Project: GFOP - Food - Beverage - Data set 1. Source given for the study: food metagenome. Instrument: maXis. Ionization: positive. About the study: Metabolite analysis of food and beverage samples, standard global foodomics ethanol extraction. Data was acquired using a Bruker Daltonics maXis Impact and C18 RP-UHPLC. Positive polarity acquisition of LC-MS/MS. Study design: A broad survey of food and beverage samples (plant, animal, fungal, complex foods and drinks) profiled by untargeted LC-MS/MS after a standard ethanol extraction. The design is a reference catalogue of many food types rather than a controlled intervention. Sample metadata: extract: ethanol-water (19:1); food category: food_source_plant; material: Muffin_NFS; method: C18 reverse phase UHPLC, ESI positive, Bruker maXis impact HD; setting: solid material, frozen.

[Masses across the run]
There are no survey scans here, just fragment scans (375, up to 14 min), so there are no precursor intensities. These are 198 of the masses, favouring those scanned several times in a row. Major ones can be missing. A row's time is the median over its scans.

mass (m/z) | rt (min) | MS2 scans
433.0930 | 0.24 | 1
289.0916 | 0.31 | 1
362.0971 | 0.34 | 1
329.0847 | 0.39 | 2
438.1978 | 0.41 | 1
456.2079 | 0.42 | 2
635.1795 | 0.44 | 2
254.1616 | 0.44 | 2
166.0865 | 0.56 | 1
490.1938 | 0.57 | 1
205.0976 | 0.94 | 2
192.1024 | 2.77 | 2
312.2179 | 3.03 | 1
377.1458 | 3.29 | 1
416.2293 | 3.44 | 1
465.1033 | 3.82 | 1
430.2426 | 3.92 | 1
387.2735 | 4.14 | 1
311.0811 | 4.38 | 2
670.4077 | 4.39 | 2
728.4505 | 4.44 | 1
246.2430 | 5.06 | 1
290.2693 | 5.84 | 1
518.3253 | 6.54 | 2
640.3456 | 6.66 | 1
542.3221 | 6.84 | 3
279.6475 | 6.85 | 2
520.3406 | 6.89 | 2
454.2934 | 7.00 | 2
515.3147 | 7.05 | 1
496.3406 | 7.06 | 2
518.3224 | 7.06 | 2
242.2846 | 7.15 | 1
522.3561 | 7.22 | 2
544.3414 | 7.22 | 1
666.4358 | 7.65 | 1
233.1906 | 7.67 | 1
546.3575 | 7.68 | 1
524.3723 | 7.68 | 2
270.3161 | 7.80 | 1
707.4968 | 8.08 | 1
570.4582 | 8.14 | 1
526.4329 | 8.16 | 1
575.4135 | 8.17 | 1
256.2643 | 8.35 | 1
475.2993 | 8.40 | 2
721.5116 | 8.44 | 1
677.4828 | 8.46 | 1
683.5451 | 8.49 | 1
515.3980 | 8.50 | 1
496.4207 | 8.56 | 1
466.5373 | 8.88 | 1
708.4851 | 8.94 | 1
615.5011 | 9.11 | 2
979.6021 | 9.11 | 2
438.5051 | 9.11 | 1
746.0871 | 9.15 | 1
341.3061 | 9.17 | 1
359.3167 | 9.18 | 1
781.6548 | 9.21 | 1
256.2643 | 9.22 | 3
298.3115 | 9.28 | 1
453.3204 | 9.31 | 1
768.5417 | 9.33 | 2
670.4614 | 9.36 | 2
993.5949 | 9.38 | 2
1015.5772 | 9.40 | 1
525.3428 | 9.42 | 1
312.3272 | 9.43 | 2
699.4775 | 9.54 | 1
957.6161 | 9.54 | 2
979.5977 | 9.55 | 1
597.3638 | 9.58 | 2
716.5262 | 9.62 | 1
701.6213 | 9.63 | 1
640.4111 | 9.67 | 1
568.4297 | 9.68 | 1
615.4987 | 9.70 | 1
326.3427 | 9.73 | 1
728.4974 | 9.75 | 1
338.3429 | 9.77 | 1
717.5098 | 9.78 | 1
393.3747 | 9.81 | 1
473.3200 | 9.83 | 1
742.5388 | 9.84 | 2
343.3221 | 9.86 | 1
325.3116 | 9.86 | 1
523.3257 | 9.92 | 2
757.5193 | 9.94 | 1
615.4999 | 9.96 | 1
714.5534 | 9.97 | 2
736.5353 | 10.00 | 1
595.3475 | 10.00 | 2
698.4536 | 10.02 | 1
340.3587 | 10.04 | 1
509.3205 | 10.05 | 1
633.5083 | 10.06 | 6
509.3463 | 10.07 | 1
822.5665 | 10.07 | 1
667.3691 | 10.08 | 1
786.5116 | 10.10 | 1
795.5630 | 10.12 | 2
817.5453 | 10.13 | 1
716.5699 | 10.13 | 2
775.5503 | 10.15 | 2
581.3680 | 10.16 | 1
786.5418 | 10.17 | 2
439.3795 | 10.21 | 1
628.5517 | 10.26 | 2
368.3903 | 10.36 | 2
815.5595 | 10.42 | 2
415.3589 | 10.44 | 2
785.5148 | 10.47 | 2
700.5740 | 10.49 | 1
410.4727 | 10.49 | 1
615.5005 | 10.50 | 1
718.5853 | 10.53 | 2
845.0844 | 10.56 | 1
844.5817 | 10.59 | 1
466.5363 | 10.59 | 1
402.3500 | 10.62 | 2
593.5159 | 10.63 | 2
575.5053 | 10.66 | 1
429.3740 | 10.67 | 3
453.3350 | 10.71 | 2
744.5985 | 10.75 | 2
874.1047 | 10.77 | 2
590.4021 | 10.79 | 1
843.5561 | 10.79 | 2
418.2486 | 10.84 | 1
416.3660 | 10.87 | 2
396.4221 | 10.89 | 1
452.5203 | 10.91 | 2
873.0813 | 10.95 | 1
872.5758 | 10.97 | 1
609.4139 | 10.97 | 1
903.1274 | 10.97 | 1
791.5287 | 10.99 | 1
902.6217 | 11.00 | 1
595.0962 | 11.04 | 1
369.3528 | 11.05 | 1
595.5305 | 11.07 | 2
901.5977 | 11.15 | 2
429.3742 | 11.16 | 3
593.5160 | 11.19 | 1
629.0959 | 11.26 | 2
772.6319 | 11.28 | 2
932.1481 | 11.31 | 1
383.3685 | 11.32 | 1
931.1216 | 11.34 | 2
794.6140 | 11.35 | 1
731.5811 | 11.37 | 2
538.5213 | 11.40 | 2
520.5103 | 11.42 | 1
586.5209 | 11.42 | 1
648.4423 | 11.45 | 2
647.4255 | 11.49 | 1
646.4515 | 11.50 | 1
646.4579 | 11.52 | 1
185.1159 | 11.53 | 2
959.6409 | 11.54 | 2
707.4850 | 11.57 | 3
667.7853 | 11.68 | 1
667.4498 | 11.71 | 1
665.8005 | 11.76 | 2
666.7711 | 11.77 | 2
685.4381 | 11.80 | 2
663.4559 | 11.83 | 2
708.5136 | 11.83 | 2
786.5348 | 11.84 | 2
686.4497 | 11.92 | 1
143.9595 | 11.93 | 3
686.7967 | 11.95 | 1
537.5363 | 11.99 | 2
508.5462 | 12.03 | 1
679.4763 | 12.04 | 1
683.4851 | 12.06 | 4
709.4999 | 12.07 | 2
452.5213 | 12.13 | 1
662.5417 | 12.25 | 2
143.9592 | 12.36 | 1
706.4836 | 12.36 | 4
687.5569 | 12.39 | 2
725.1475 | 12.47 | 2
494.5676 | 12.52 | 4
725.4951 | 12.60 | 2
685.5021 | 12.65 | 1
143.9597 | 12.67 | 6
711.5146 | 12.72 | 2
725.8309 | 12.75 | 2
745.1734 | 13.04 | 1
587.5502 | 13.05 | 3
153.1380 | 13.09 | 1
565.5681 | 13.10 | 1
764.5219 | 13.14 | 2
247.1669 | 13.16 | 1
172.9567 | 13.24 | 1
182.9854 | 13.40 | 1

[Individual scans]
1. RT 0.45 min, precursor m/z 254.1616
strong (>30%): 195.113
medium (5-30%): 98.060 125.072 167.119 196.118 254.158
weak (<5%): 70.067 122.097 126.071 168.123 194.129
[M+H]+ of C11H19N5O2; a weak lead is Verpacamide A, NC(N)=NCCCC1NC(=O)C2CCCN2C1=O or something close to it.
Assigned peaks: m/z 195.113 C10H15N2O2+ (loss of CH5N3) | m/z 194.129 C10H16N3O+ (loss of CH4N2O) | m/z 167.119 C9H15N2O+ (loss of C2H5N3O) | m/z 125.072 C6H9N2O+ | m/z 98.060 C5H8NO+

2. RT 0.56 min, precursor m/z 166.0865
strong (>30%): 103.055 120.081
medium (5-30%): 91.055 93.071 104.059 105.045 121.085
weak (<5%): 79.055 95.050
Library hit: Phenylalanine; C9H11NO2; [M+H]+; NC(Cc1ccccc1)C(=O)O.
Assigned peaks: m/z 120.081 C8H10N+ phenylalanine immonium | m/z 103.055 C8H7+ (loss of CH5NO2) | m/z 95.050 C6H7O+ (loss of C3H5NO) | m/z 91.055 C7H7+ benzyl/tropylium | m/z 79.055 C6H7+ (loss of C3H5NO2)

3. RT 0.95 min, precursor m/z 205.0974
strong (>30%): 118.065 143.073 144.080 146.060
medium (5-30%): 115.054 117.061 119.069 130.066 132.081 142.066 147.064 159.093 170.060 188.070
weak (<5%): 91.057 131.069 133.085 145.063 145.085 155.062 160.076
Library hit: Tryptophan; C11H12N2O2; [M+H]+; NC(Cc1c[nH]c2ccccc12)C(=O)O.
Assigned peaks: m/z 170.060 C11H8NO+ (loss of H2O + NH3) | m/z 159.093 C10H11N2+ tryptophan immonium | m/z 146.060 C9H8NO+ (loss of C2H5NO) | m/z 143.073 C10H9N+• | m/z 142.066 C10H8N+ (loss of CH5NO2) | m/z 132.081 C9H10N+ (loss of C2H3NO2) | m/z 130.066 C9H8N+ indolylmethyl (quinolinium) | m/z 118.065 C8H8N+ (loss of C3H5NO2) | m/z 115.054 C9H7+ (loss of C2H6N2O2)

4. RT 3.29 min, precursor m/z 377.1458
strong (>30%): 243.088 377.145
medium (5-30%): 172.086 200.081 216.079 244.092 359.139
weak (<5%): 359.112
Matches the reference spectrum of Riboflavin. Formula C17H20N4O6, ion [M+H]+, structure c12nc(=O)[nH]c(=O)c-1nc1cc(C)c(C)cc1n2CC(O)C(O)C(O)CO.
Assigned peaks: m/z 377.145 precursor | m/z 216.079 C13H12O3+•

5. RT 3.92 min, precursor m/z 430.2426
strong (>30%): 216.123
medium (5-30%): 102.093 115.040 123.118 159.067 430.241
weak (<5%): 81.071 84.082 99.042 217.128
[M+H]+ of C21H35NO8, probably COC(=O)CCC(=O)OCCN1C(C)(C)CC(OC(=O)CCC(=O)OC)CC1(C)C.
Assigned peaks: m/z 430.241 precursor | m/z 216.123 C10H18NO4+ | m/z 123.118 C9H15+ | m/z 115.040 C5H7O3+ | m/z 102.093 C5H12NO+
Chance of each structure for C21H35NO8 [M+H]+: COC(=O)CCC(=O)OCCN1C(C)(C)CC(OC(=O)CCC(=O)OC)CC1(C)C, p=78% | other, p=22%

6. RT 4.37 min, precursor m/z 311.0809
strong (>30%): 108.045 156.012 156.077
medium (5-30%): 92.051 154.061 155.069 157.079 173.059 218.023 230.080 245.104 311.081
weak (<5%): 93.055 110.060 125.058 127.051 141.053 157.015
[M+H]+ of C12H14N4O4S, probably Sulfadimethoxine, COc1cc(NS(=O)(=O)c2ccc(N)cc2)nc(OC)n1. Class: Benzene and substituted derivatives.
Assigned peaks: m/z 311.081 precursor | m/z 245.104 C12H13N4O2+ (loss of H2O2S) | m/z 218.023 C6H8N3O4S+ (loss of C6H7N) | m/z 156.077 C6H10N3O2+ | m/z 156.012 C6H6NO2S+ | m/z 154.061 C6H8N3O2+ | m/z 108.045 C6H6NO+ | m/z 92.051 C6H6N+
Chance of each structure for C12H14N4O4S [M+H]+: Sulfadimethoxine, COc1cc(NS(=O)(=O)c2ccc(N)cc2)nc(OC)n1, p=79% | sulphamoprine, COc1cc(OC)nc(NS(=O)(=O)c2ccc(N)cc2)n1, p=9% | Sulfadoxine, COc1ncnc(NS(=O)(=O)c2ccc(N)cc2)c1OC, p=5% | other, p=7%

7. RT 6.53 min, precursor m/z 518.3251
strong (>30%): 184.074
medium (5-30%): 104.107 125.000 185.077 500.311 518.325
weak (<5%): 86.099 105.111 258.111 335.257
Lipid: LPC 18:3 (C26H48NO7P, [M+H]+).
Assigned peaks: m/z 518.325 precursor | m/z 184.074 C5H15NO4P+ | m/z 125.000 C2H6O4P+ | m/z 104.107 C5H14NO+

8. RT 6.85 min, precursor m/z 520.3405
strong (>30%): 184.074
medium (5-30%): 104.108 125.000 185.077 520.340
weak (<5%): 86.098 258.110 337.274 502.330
LPC 18:2, C26H50NO7P, [M+H]+; lysophosphatidylcholine by its class-specific fragments.
Assigned peaks: m/z 520.340 precursor | m/z 502.330 C26H49NO6P+ (loss of H2O) | m/z 184.074 C5H15NO4P+ | m/z 125.000 C2H6O4P+ | m/z 104.108 C5H14NO+

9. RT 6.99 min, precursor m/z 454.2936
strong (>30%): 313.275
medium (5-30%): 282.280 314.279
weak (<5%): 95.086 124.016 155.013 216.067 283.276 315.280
LPE 16:0, C21H44NO7P, [M+H]+; lysophosphatidylethanolamine by its class-specific fragments.
Assigned peaks: m/z 313.275 C19H37O3+ | m/z 282.280 C18H36NO+

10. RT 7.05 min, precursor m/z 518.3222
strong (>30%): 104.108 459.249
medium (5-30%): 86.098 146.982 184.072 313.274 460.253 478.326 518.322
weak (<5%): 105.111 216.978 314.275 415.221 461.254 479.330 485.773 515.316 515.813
[M+Na]+ of LPC 16:0, C24H50NO7P.
Assigned peaks: m/z 518.322 precursor | m/z 459.249 C21H41NaO7P+ (loss of C3H9N) | m/z 313.274 C19H37O3+ | m/z 146.982 C2H5NaO4P+ | m/z 104.108 C5H14NO+ | m/z 86.098 C5H12N+

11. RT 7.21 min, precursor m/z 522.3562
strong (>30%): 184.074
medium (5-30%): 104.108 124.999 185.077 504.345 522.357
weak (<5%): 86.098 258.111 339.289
[M+H]+ of LPC 18:1, C26H52NO7P (rule-based lipid annotation).
Assigned peaks: m/z 522.357 precursor | m/z 504.345 C26H51NO6P+ (loss of H2O) | m/z 339.289 C21H39O3+ | m/z 184.074 C5H15NO4P+ | m/z 124.999 C2H6O4P+ | m/z 104.108 C5H14NO+

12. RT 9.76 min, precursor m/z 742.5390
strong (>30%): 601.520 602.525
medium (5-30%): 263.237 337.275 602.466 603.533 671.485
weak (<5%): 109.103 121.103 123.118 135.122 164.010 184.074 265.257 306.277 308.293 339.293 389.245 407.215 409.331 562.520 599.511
phosphatidylethanolamine; PE 36:3; C41H76NO8P; [M+H]+.
Assigned peaks: m/z 671.485 C41H68O5P+ | m/z 601.520 C39H69O4+ | m/z 337.275 C21H37O3+ | m/z 263.237 C18H31O+ | m/z 109.103 C8H13+

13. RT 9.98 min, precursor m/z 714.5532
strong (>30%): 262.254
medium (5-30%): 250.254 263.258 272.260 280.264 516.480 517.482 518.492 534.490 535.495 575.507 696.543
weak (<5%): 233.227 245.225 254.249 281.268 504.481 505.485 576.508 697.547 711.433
Tentatively the lipid HexCer 34:2;O3 (C40H75NO9, [M+H]+).
Assigned peaks: m/z 696.543 C40H74NO8+ (loss of H2O) | m/z 575.507 C37H67O4+ | m/z 534.490 C34H64NO3+ | m/z 516.480 C34H62NO2+ | m/z 504.481 C33H62NO2+ | m/z 280.264 C18H34NO+ | m/z 272.260 C16H34NO2+ | m/z 262.254 C18H32N+ | m/z 250.254 C17H32N+ | m/z 233.227 C17H29+

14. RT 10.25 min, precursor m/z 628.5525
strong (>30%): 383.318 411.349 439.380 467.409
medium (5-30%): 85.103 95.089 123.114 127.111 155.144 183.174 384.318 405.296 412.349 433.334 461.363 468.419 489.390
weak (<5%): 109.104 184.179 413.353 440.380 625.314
Lipid: TG 34:0 (C37H70O6, [M+NH4]+). Sum composition; the individual chains are not resolved.
Assigned peaks: m/z 439.380 C27H51O4+ | m/z 411.349 C25H47O4+ | m/z 383.318 C23H43O4+ | m/z 155.144 C10H19O+ | m/z 127.111 C8H15O+

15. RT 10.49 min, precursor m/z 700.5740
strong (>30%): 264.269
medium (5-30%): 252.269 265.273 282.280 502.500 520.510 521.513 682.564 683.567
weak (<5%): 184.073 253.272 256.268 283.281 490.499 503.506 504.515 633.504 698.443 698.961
The fragments point to hexosylceramide: HexCer 18:1;O2/16:0, C40H77NO8, [M+H]+. Double-bond positions are not determined.
Assigned peaks: m/z 682.564 C40H76NO7+ (loss of H2O) | m/z 520.510 C34H66NO2+ | m/z 502.500 C34H64NO+ | m/z 282.280 C18H36NO+ | m/z 264.269 C18H34N+ | m/z 252.269 C17H34N+

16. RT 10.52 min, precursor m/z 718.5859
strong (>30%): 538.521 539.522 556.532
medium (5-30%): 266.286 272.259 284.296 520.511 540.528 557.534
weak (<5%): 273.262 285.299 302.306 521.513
Probably HexCer 34:0;O3, C40H79NO9, as [M+H]+.
Assigned peaks: m/z 556.532 C34H70NO4+ | m/z 538.521 C34H68NO3+ | m/z 520.511 C34H66NO2+ | m/z 284.296 C18H38NO+ | m/z 272.259 C16H34NO2+ | m/z 266.286 C18H36N+

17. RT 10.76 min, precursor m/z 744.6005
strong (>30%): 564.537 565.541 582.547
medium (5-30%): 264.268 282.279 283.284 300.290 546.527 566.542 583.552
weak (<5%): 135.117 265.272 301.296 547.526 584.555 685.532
[M+H]+ of HexCer 36:1;O3, C42H81NO9.
Assigned peaks: m/z 582.547 C36H72NO4+ | m/z 564.537 C36H70NO3+ | m/z 546.527 C36H68NO2+ | m/z 300.290 C18H38NO2+ | m/z 282.279 C18H36NO+

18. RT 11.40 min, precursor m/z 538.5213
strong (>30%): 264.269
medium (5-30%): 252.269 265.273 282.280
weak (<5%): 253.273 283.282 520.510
Fragments are those of a ceramide. Mass fits Cer 18:1;O2/16:0, C34H67NO3, as [M+H]+. Double-bond positions are not determined.
Assigned peaks: m/z 282.280 C18H36NO+ | m/z 264.269 C18H34N+ | m/z 252.269 C17H34N+

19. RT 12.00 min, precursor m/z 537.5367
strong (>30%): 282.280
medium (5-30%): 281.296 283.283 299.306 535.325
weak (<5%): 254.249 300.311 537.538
[M+H]+ of C34H68N2O2; a weak lead is N-[2-(hexadecanoylamino)ethyl]hexadecanamide, CCCCCCCCCCCCCCCC(=O)NCCNC(=O)CCCCCCCCCCCCCCC or something close to it.
Assigned peaks: m/z 537.538 precursor | m/z 299.306 C18H39N2O+ | m/z 282.280 C18H36NO+ | m/z 281.296 C18H37N2+

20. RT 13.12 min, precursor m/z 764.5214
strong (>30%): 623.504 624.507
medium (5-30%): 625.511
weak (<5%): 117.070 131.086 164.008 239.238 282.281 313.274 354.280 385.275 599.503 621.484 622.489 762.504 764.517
[M+H]+ of PE 38:6, C43H74NO8P (rule-based lipid annotation).
Assigned peaks: m/z 764.517 precursor | m/z 354.280 C24H36NO+ | m/z 313.274 C19H37O3+ | m/z 239.238 C16H31O+

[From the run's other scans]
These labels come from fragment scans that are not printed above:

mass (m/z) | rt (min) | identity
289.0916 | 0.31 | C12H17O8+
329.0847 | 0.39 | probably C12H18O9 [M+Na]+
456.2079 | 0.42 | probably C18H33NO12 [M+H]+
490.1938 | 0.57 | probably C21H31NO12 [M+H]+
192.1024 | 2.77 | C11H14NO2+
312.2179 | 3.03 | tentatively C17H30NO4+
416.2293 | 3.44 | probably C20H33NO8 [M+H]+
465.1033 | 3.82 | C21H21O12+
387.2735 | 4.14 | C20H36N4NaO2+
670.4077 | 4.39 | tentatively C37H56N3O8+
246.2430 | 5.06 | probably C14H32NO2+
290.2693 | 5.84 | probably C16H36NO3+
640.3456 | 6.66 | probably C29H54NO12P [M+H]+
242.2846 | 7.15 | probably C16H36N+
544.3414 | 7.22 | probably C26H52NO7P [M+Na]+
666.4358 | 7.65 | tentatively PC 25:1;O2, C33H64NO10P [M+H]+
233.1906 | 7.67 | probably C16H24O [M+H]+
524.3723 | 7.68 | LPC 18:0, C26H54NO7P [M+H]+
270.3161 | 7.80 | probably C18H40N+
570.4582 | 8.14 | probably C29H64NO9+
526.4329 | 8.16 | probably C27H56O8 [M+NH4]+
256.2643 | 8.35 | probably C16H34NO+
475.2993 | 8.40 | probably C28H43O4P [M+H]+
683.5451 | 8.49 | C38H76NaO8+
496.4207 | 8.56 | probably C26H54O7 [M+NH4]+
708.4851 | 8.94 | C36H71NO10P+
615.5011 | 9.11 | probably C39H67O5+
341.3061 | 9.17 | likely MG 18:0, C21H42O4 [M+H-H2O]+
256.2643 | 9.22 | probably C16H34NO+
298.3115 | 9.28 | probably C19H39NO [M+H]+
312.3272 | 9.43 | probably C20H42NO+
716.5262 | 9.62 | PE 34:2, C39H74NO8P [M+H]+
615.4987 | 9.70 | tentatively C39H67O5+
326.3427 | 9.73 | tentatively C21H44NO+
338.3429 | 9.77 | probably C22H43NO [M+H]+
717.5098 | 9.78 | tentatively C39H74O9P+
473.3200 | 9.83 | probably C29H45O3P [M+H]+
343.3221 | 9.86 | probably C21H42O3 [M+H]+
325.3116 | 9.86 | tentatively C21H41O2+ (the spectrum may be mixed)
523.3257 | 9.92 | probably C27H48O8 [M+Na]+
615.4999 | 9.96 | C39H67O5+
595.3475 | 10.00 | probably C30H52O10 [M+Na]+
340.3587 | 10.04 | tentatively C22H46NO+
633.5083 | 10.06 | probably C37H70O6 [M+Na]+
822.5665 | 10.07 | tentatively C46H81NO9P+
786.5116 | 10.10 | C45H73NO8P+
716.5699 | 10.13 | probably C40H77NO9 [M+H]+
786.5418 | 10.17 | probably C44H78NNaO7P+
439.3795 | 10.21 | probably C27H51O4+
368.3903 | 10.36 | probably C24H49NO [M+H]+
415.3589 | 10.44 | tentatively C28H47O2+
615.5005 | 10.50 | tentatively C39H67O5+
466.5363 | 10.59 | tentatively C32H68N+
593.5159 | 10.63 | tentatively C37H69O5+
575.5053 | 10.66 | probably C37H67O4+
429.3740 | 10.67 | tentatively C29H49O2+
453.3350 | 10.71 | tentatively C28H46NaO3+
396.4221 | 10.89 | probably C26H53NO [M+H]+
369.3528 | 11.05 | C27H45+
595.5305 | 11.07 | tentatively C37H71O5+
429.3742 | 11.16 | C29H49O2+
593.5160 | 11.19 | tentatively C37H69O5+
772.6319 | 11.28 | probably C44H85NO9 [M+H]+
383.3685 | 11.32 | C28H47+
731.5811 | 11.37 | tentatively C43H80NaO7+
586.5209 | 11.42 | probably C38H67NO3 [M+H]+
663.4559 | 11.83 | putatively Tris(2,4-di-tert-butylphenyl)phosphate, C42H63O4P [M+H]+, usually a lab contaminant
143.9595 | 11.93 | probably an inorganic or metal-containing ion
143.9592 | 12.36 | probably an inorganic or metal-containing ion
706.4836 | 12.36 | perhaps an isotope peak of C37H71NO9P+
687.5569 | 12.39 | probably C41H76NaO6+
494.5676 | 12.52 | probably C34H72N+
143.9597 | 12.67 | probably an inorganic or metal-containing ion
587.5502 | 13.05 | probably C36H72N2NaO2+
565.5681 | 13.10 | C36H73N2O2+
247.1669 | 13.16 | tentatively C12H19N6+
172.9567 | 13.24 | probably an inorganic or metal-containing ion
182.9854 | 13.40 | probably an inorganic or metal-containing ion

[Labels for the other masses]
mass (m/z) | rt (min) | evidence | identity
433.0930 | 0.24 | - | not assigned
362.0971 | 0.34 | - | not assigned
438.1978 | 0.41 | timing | probably [M+H-H2O]+ of the molecule that gives 456.2079 (C18H33NO12)
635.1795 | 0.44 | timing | probably [2M+Na]+ of the molecule that gives 329.0847 (C12H18O9)
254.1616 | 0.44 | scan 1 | tentatively Verpacamide A or an isomer, C11H19N5O2 [M+H]+
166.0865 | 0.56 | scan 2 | putatively Phenylalanine, C9H11NO2 [M+H]+
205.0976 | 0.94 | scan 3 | putatively Tryptophan, C11H12N2O2 [M+H]+
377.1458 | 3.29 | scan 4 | putatively Riboflavin, C17H20N4O6 [M+H]+
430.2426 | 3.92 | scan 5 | likely COC(=O)CCC(=O)OCCN1C(C)(C)CC(OC(=O)CCC(=O)OC)CC1(C)C, C21H35NO8 [M+H]+, usually a lab contaminant
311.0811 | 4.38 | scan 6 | likely Sulfadimethoxine, C12H14N4O4S [M+H]+, often an added standard
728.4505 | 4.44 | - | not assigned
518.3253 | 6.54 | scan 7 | LPC 18:3, C26H48NO7P [M+H]+
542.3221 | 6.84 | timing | probably [M+Na]+ of the molecule that gives 520.3406 (LPC 18:2)
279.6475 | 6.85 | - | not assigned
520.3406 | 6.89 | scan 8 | LPC 18:2, C26H50NO7P [M+H]+
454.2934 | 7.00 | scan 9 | LPE 16:0, C21H44NO7P [M+H]+
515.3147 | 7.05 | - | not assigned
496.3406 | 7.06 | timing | probably [M+H]+ of the molecule that gives 518.3224 (LPC 16:0)
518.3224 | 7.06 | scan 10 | LPC 16:0, C24H50NO7P [M+Na]+
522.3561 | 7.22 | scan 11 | LPC 18:1, C26H52NO7P [M+H]+
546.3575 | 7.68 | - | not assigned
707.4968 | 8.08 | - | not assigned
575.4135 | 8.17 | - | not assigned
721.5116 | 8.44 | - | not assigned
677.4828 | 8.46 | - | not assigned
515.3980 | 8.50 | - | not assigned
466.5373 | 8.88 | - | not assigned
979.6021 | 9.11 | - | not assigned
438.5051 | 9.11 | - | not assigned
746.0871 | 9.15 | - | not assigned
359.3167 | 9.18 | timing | probably [M+H]+ of the molecule that gives 341.3061 (likely MG 18:0)
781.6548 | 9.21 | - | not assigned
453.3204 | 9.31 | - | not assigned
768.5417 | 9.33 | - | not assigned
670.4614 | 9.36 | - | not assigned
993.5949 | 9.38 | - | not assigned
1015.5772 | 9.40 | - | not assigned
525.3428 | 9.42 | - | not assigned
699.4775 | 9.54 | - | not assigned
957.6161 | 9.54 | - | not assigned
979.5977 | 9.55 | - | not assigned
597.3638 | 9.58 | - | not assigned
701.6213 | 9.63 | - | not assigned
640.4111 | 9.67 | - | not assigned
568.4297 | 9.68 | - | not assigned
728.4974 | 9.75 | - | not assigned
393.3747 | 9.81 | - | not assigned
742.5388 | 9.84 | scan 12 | PE 36:3, C41H76NO8P [M+H]+
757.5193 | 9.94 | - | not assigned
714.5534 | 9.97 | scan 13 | tentatively HexCer 34:2;O3, C40H75NO9 [M+H]+
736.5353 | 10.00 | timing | probably [M+Na]+ of the molecule that gives 714.5534 (tentatively HexCer 34:2;O3)
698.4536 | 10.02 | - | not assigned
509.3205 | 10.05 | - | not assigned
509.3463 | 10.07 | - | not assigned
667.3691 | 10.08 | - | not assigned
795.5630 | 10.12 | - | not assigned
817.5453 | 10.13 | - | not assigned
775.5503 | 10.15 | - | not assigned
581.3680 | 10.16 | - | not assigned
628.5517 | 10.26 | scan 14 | TG 34:0, C37H70O6 [M+NH4]+
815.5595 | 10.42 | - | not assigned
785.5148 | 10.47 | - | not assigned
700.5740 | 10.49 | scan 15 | HexCer 18:1;O2/16:0, C40H77NO8 [M+H]+
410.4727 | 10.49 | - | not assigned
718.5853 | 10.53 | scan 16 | likely HexCer 34:0;O3, C40H79NO9 [M+H]+
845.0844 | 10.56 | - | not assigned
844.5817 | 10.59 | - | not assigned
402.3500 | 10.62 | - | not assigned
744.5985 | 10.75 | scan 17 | HexCer 36:1;O3, C42H81NO9 [M+H]+
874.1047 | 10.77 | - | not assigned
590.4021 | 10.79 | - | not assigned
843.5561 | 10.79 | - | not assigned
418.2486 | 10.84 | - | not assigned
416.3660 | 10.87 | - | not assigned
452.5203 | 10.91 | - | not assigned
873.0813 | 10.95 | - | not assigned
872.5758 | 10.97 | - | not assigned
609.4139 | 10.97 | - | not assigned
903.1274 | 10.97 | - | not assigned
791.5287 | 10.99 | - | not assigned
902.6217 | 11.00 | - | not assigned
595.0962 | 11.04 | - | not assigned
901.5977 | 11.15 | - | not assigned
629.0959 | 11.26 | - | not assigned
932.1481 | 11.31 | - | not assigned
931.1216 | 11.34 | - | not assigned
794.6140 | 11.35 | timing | probably [M+Na]+ of the molecule that gives 772.6319 (C44H85NO9)
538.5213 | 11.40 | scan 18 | Cer 18:1;O2/16:0, C34H67NO3 [M+H]+
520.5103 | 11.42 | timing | probably [M+H-H2O]+ of the molecule that gives 538.5213 (Cer 18:1;O2/16:0)
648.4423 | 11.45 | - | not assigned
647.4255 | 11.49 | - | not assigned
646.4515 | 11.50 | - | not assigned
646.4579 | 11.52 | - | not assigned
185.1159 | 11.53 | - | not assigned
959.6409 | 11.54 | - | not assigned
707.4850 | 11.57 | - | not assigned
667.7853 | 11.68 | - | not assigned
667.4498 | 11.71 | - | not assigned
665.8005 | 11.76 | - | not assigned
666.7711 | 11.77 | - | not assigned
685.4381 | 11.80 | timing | probably [M+Na]+ of the molecule that gives 663.4559 (putatively Tris(2,4-di-tert-butylphenyl)phosphate), usually a lab contaminant
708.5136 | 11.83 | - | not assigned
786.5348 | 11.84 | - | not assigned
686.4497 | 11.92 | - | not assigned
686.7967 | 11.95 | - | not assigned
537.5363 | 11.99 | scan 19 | tentatively N-[2-(hexadecanoylamino)ethyl]hexadecanamide or an isomer, C34H68N2O2 [M+H]+, usually a lab contaminant
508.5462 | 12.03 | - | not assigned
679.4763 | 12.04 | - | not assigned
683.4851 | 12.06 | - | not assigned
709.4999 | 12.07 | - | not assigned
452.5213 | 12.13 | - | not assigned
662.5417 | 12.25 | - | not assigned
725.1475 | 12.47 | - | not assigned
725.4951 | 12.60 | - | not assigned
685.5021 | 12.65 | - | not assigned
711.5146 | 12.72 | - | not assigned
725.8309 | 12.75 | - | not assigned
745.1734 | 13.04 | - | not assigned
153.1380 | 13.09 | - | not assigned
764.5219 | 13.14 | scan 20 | PE 38:6, C43H74NO8P [M+H]+

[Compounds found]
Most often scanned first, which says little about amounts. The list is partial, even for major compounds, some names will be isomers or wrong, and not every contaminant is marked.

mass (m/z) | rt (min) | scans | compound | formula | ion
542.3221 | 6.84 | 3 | LPC 18:2 | C26H50NO7P | probably [M+Na]+
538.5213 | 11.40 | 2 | Cer 18:1;O2/16:0 | C34H67NO3 | [M+H]+
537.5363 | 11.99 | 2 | tentatively N-[2-(hexadecanoylamino)ethyl]hexadecanamide or an isomer, usually a lab contaminant | C34H68N2O2 | [M+H]+
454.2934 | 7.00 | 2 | LPE 16:0 | C21H44NO7P | [M+H]+
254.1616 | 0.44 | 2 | tentatively Verpacamide A or an isomer | C11H19N5O2 | [M+H]+
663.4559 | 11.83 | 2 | putatively Tris(2,4-di-tert-butylphenyl)phosphate, usually a lab contaminant | C42H63O4P | [M+H]+
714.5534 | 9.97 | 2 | tentatively HexCer 34:2;O3 | C40H75NO9 | [M+H]+
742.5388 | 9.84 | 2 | PE 36:3 | C41H76NO8P | [M+H]+
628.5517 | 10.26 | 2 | TG 34:0 | C37H70O6 | [M+NH4]+
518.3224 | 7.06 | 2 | LPC 16:0 | C24H50NO7P | [M+Na]+
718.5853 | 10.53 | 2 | likely HexCer 34:0;O3 | C40H79NO9 | [M+H]+
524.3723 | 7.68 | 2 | LPC 18:0 | C26H54NO7P | [M+H]+
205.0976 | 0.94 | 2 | putatively Tryptophan | C11H12N2O2 | [M+H]+
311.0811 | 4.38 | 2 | likely Sulfadimethoxine, often an added standard | C12H14N4O4S | [M+H]+
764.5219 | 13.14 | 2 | PE 38:6 | C43H74NO8P | [M+H]+
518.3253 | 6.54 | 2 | LPC 18:3 | C26H48NO7P | [M+H]+
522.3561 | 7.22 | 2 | LPC 18:1 | C26H52NO7P | [M+H]+
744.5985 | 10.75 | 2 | HexCer 36:1;O3 | C42H81NO9 | [M+H]+
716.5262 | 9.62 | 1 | PE 34:2 | C39H74NO8P | [M+H]+
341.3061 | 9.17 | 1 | likely MG 18:0 | C21H42O4 | [M+H-H2O]+
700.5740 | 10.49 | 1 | HexCer 18:1;O2/16:0 | C40H77NO8 | [M+H]+
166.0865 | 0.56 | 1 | putatively Phenylalanine | C9H11NO2 | [M+H]+
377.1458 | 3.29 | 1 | putatively Riboflavin | C17H20N4O6 | [M+H]+
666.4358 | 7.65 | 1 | tentatively PC 25:1;O2 | C33H64NO10P | [M+H]+
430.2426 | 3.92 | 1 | likely COC(=O)CCC(=O)OCCN1C(C)(C)CC(OC(=O)CCC(=O)OC)CC1(C)C, usually a lab contaminant | C21H35NO8 | [M+H]+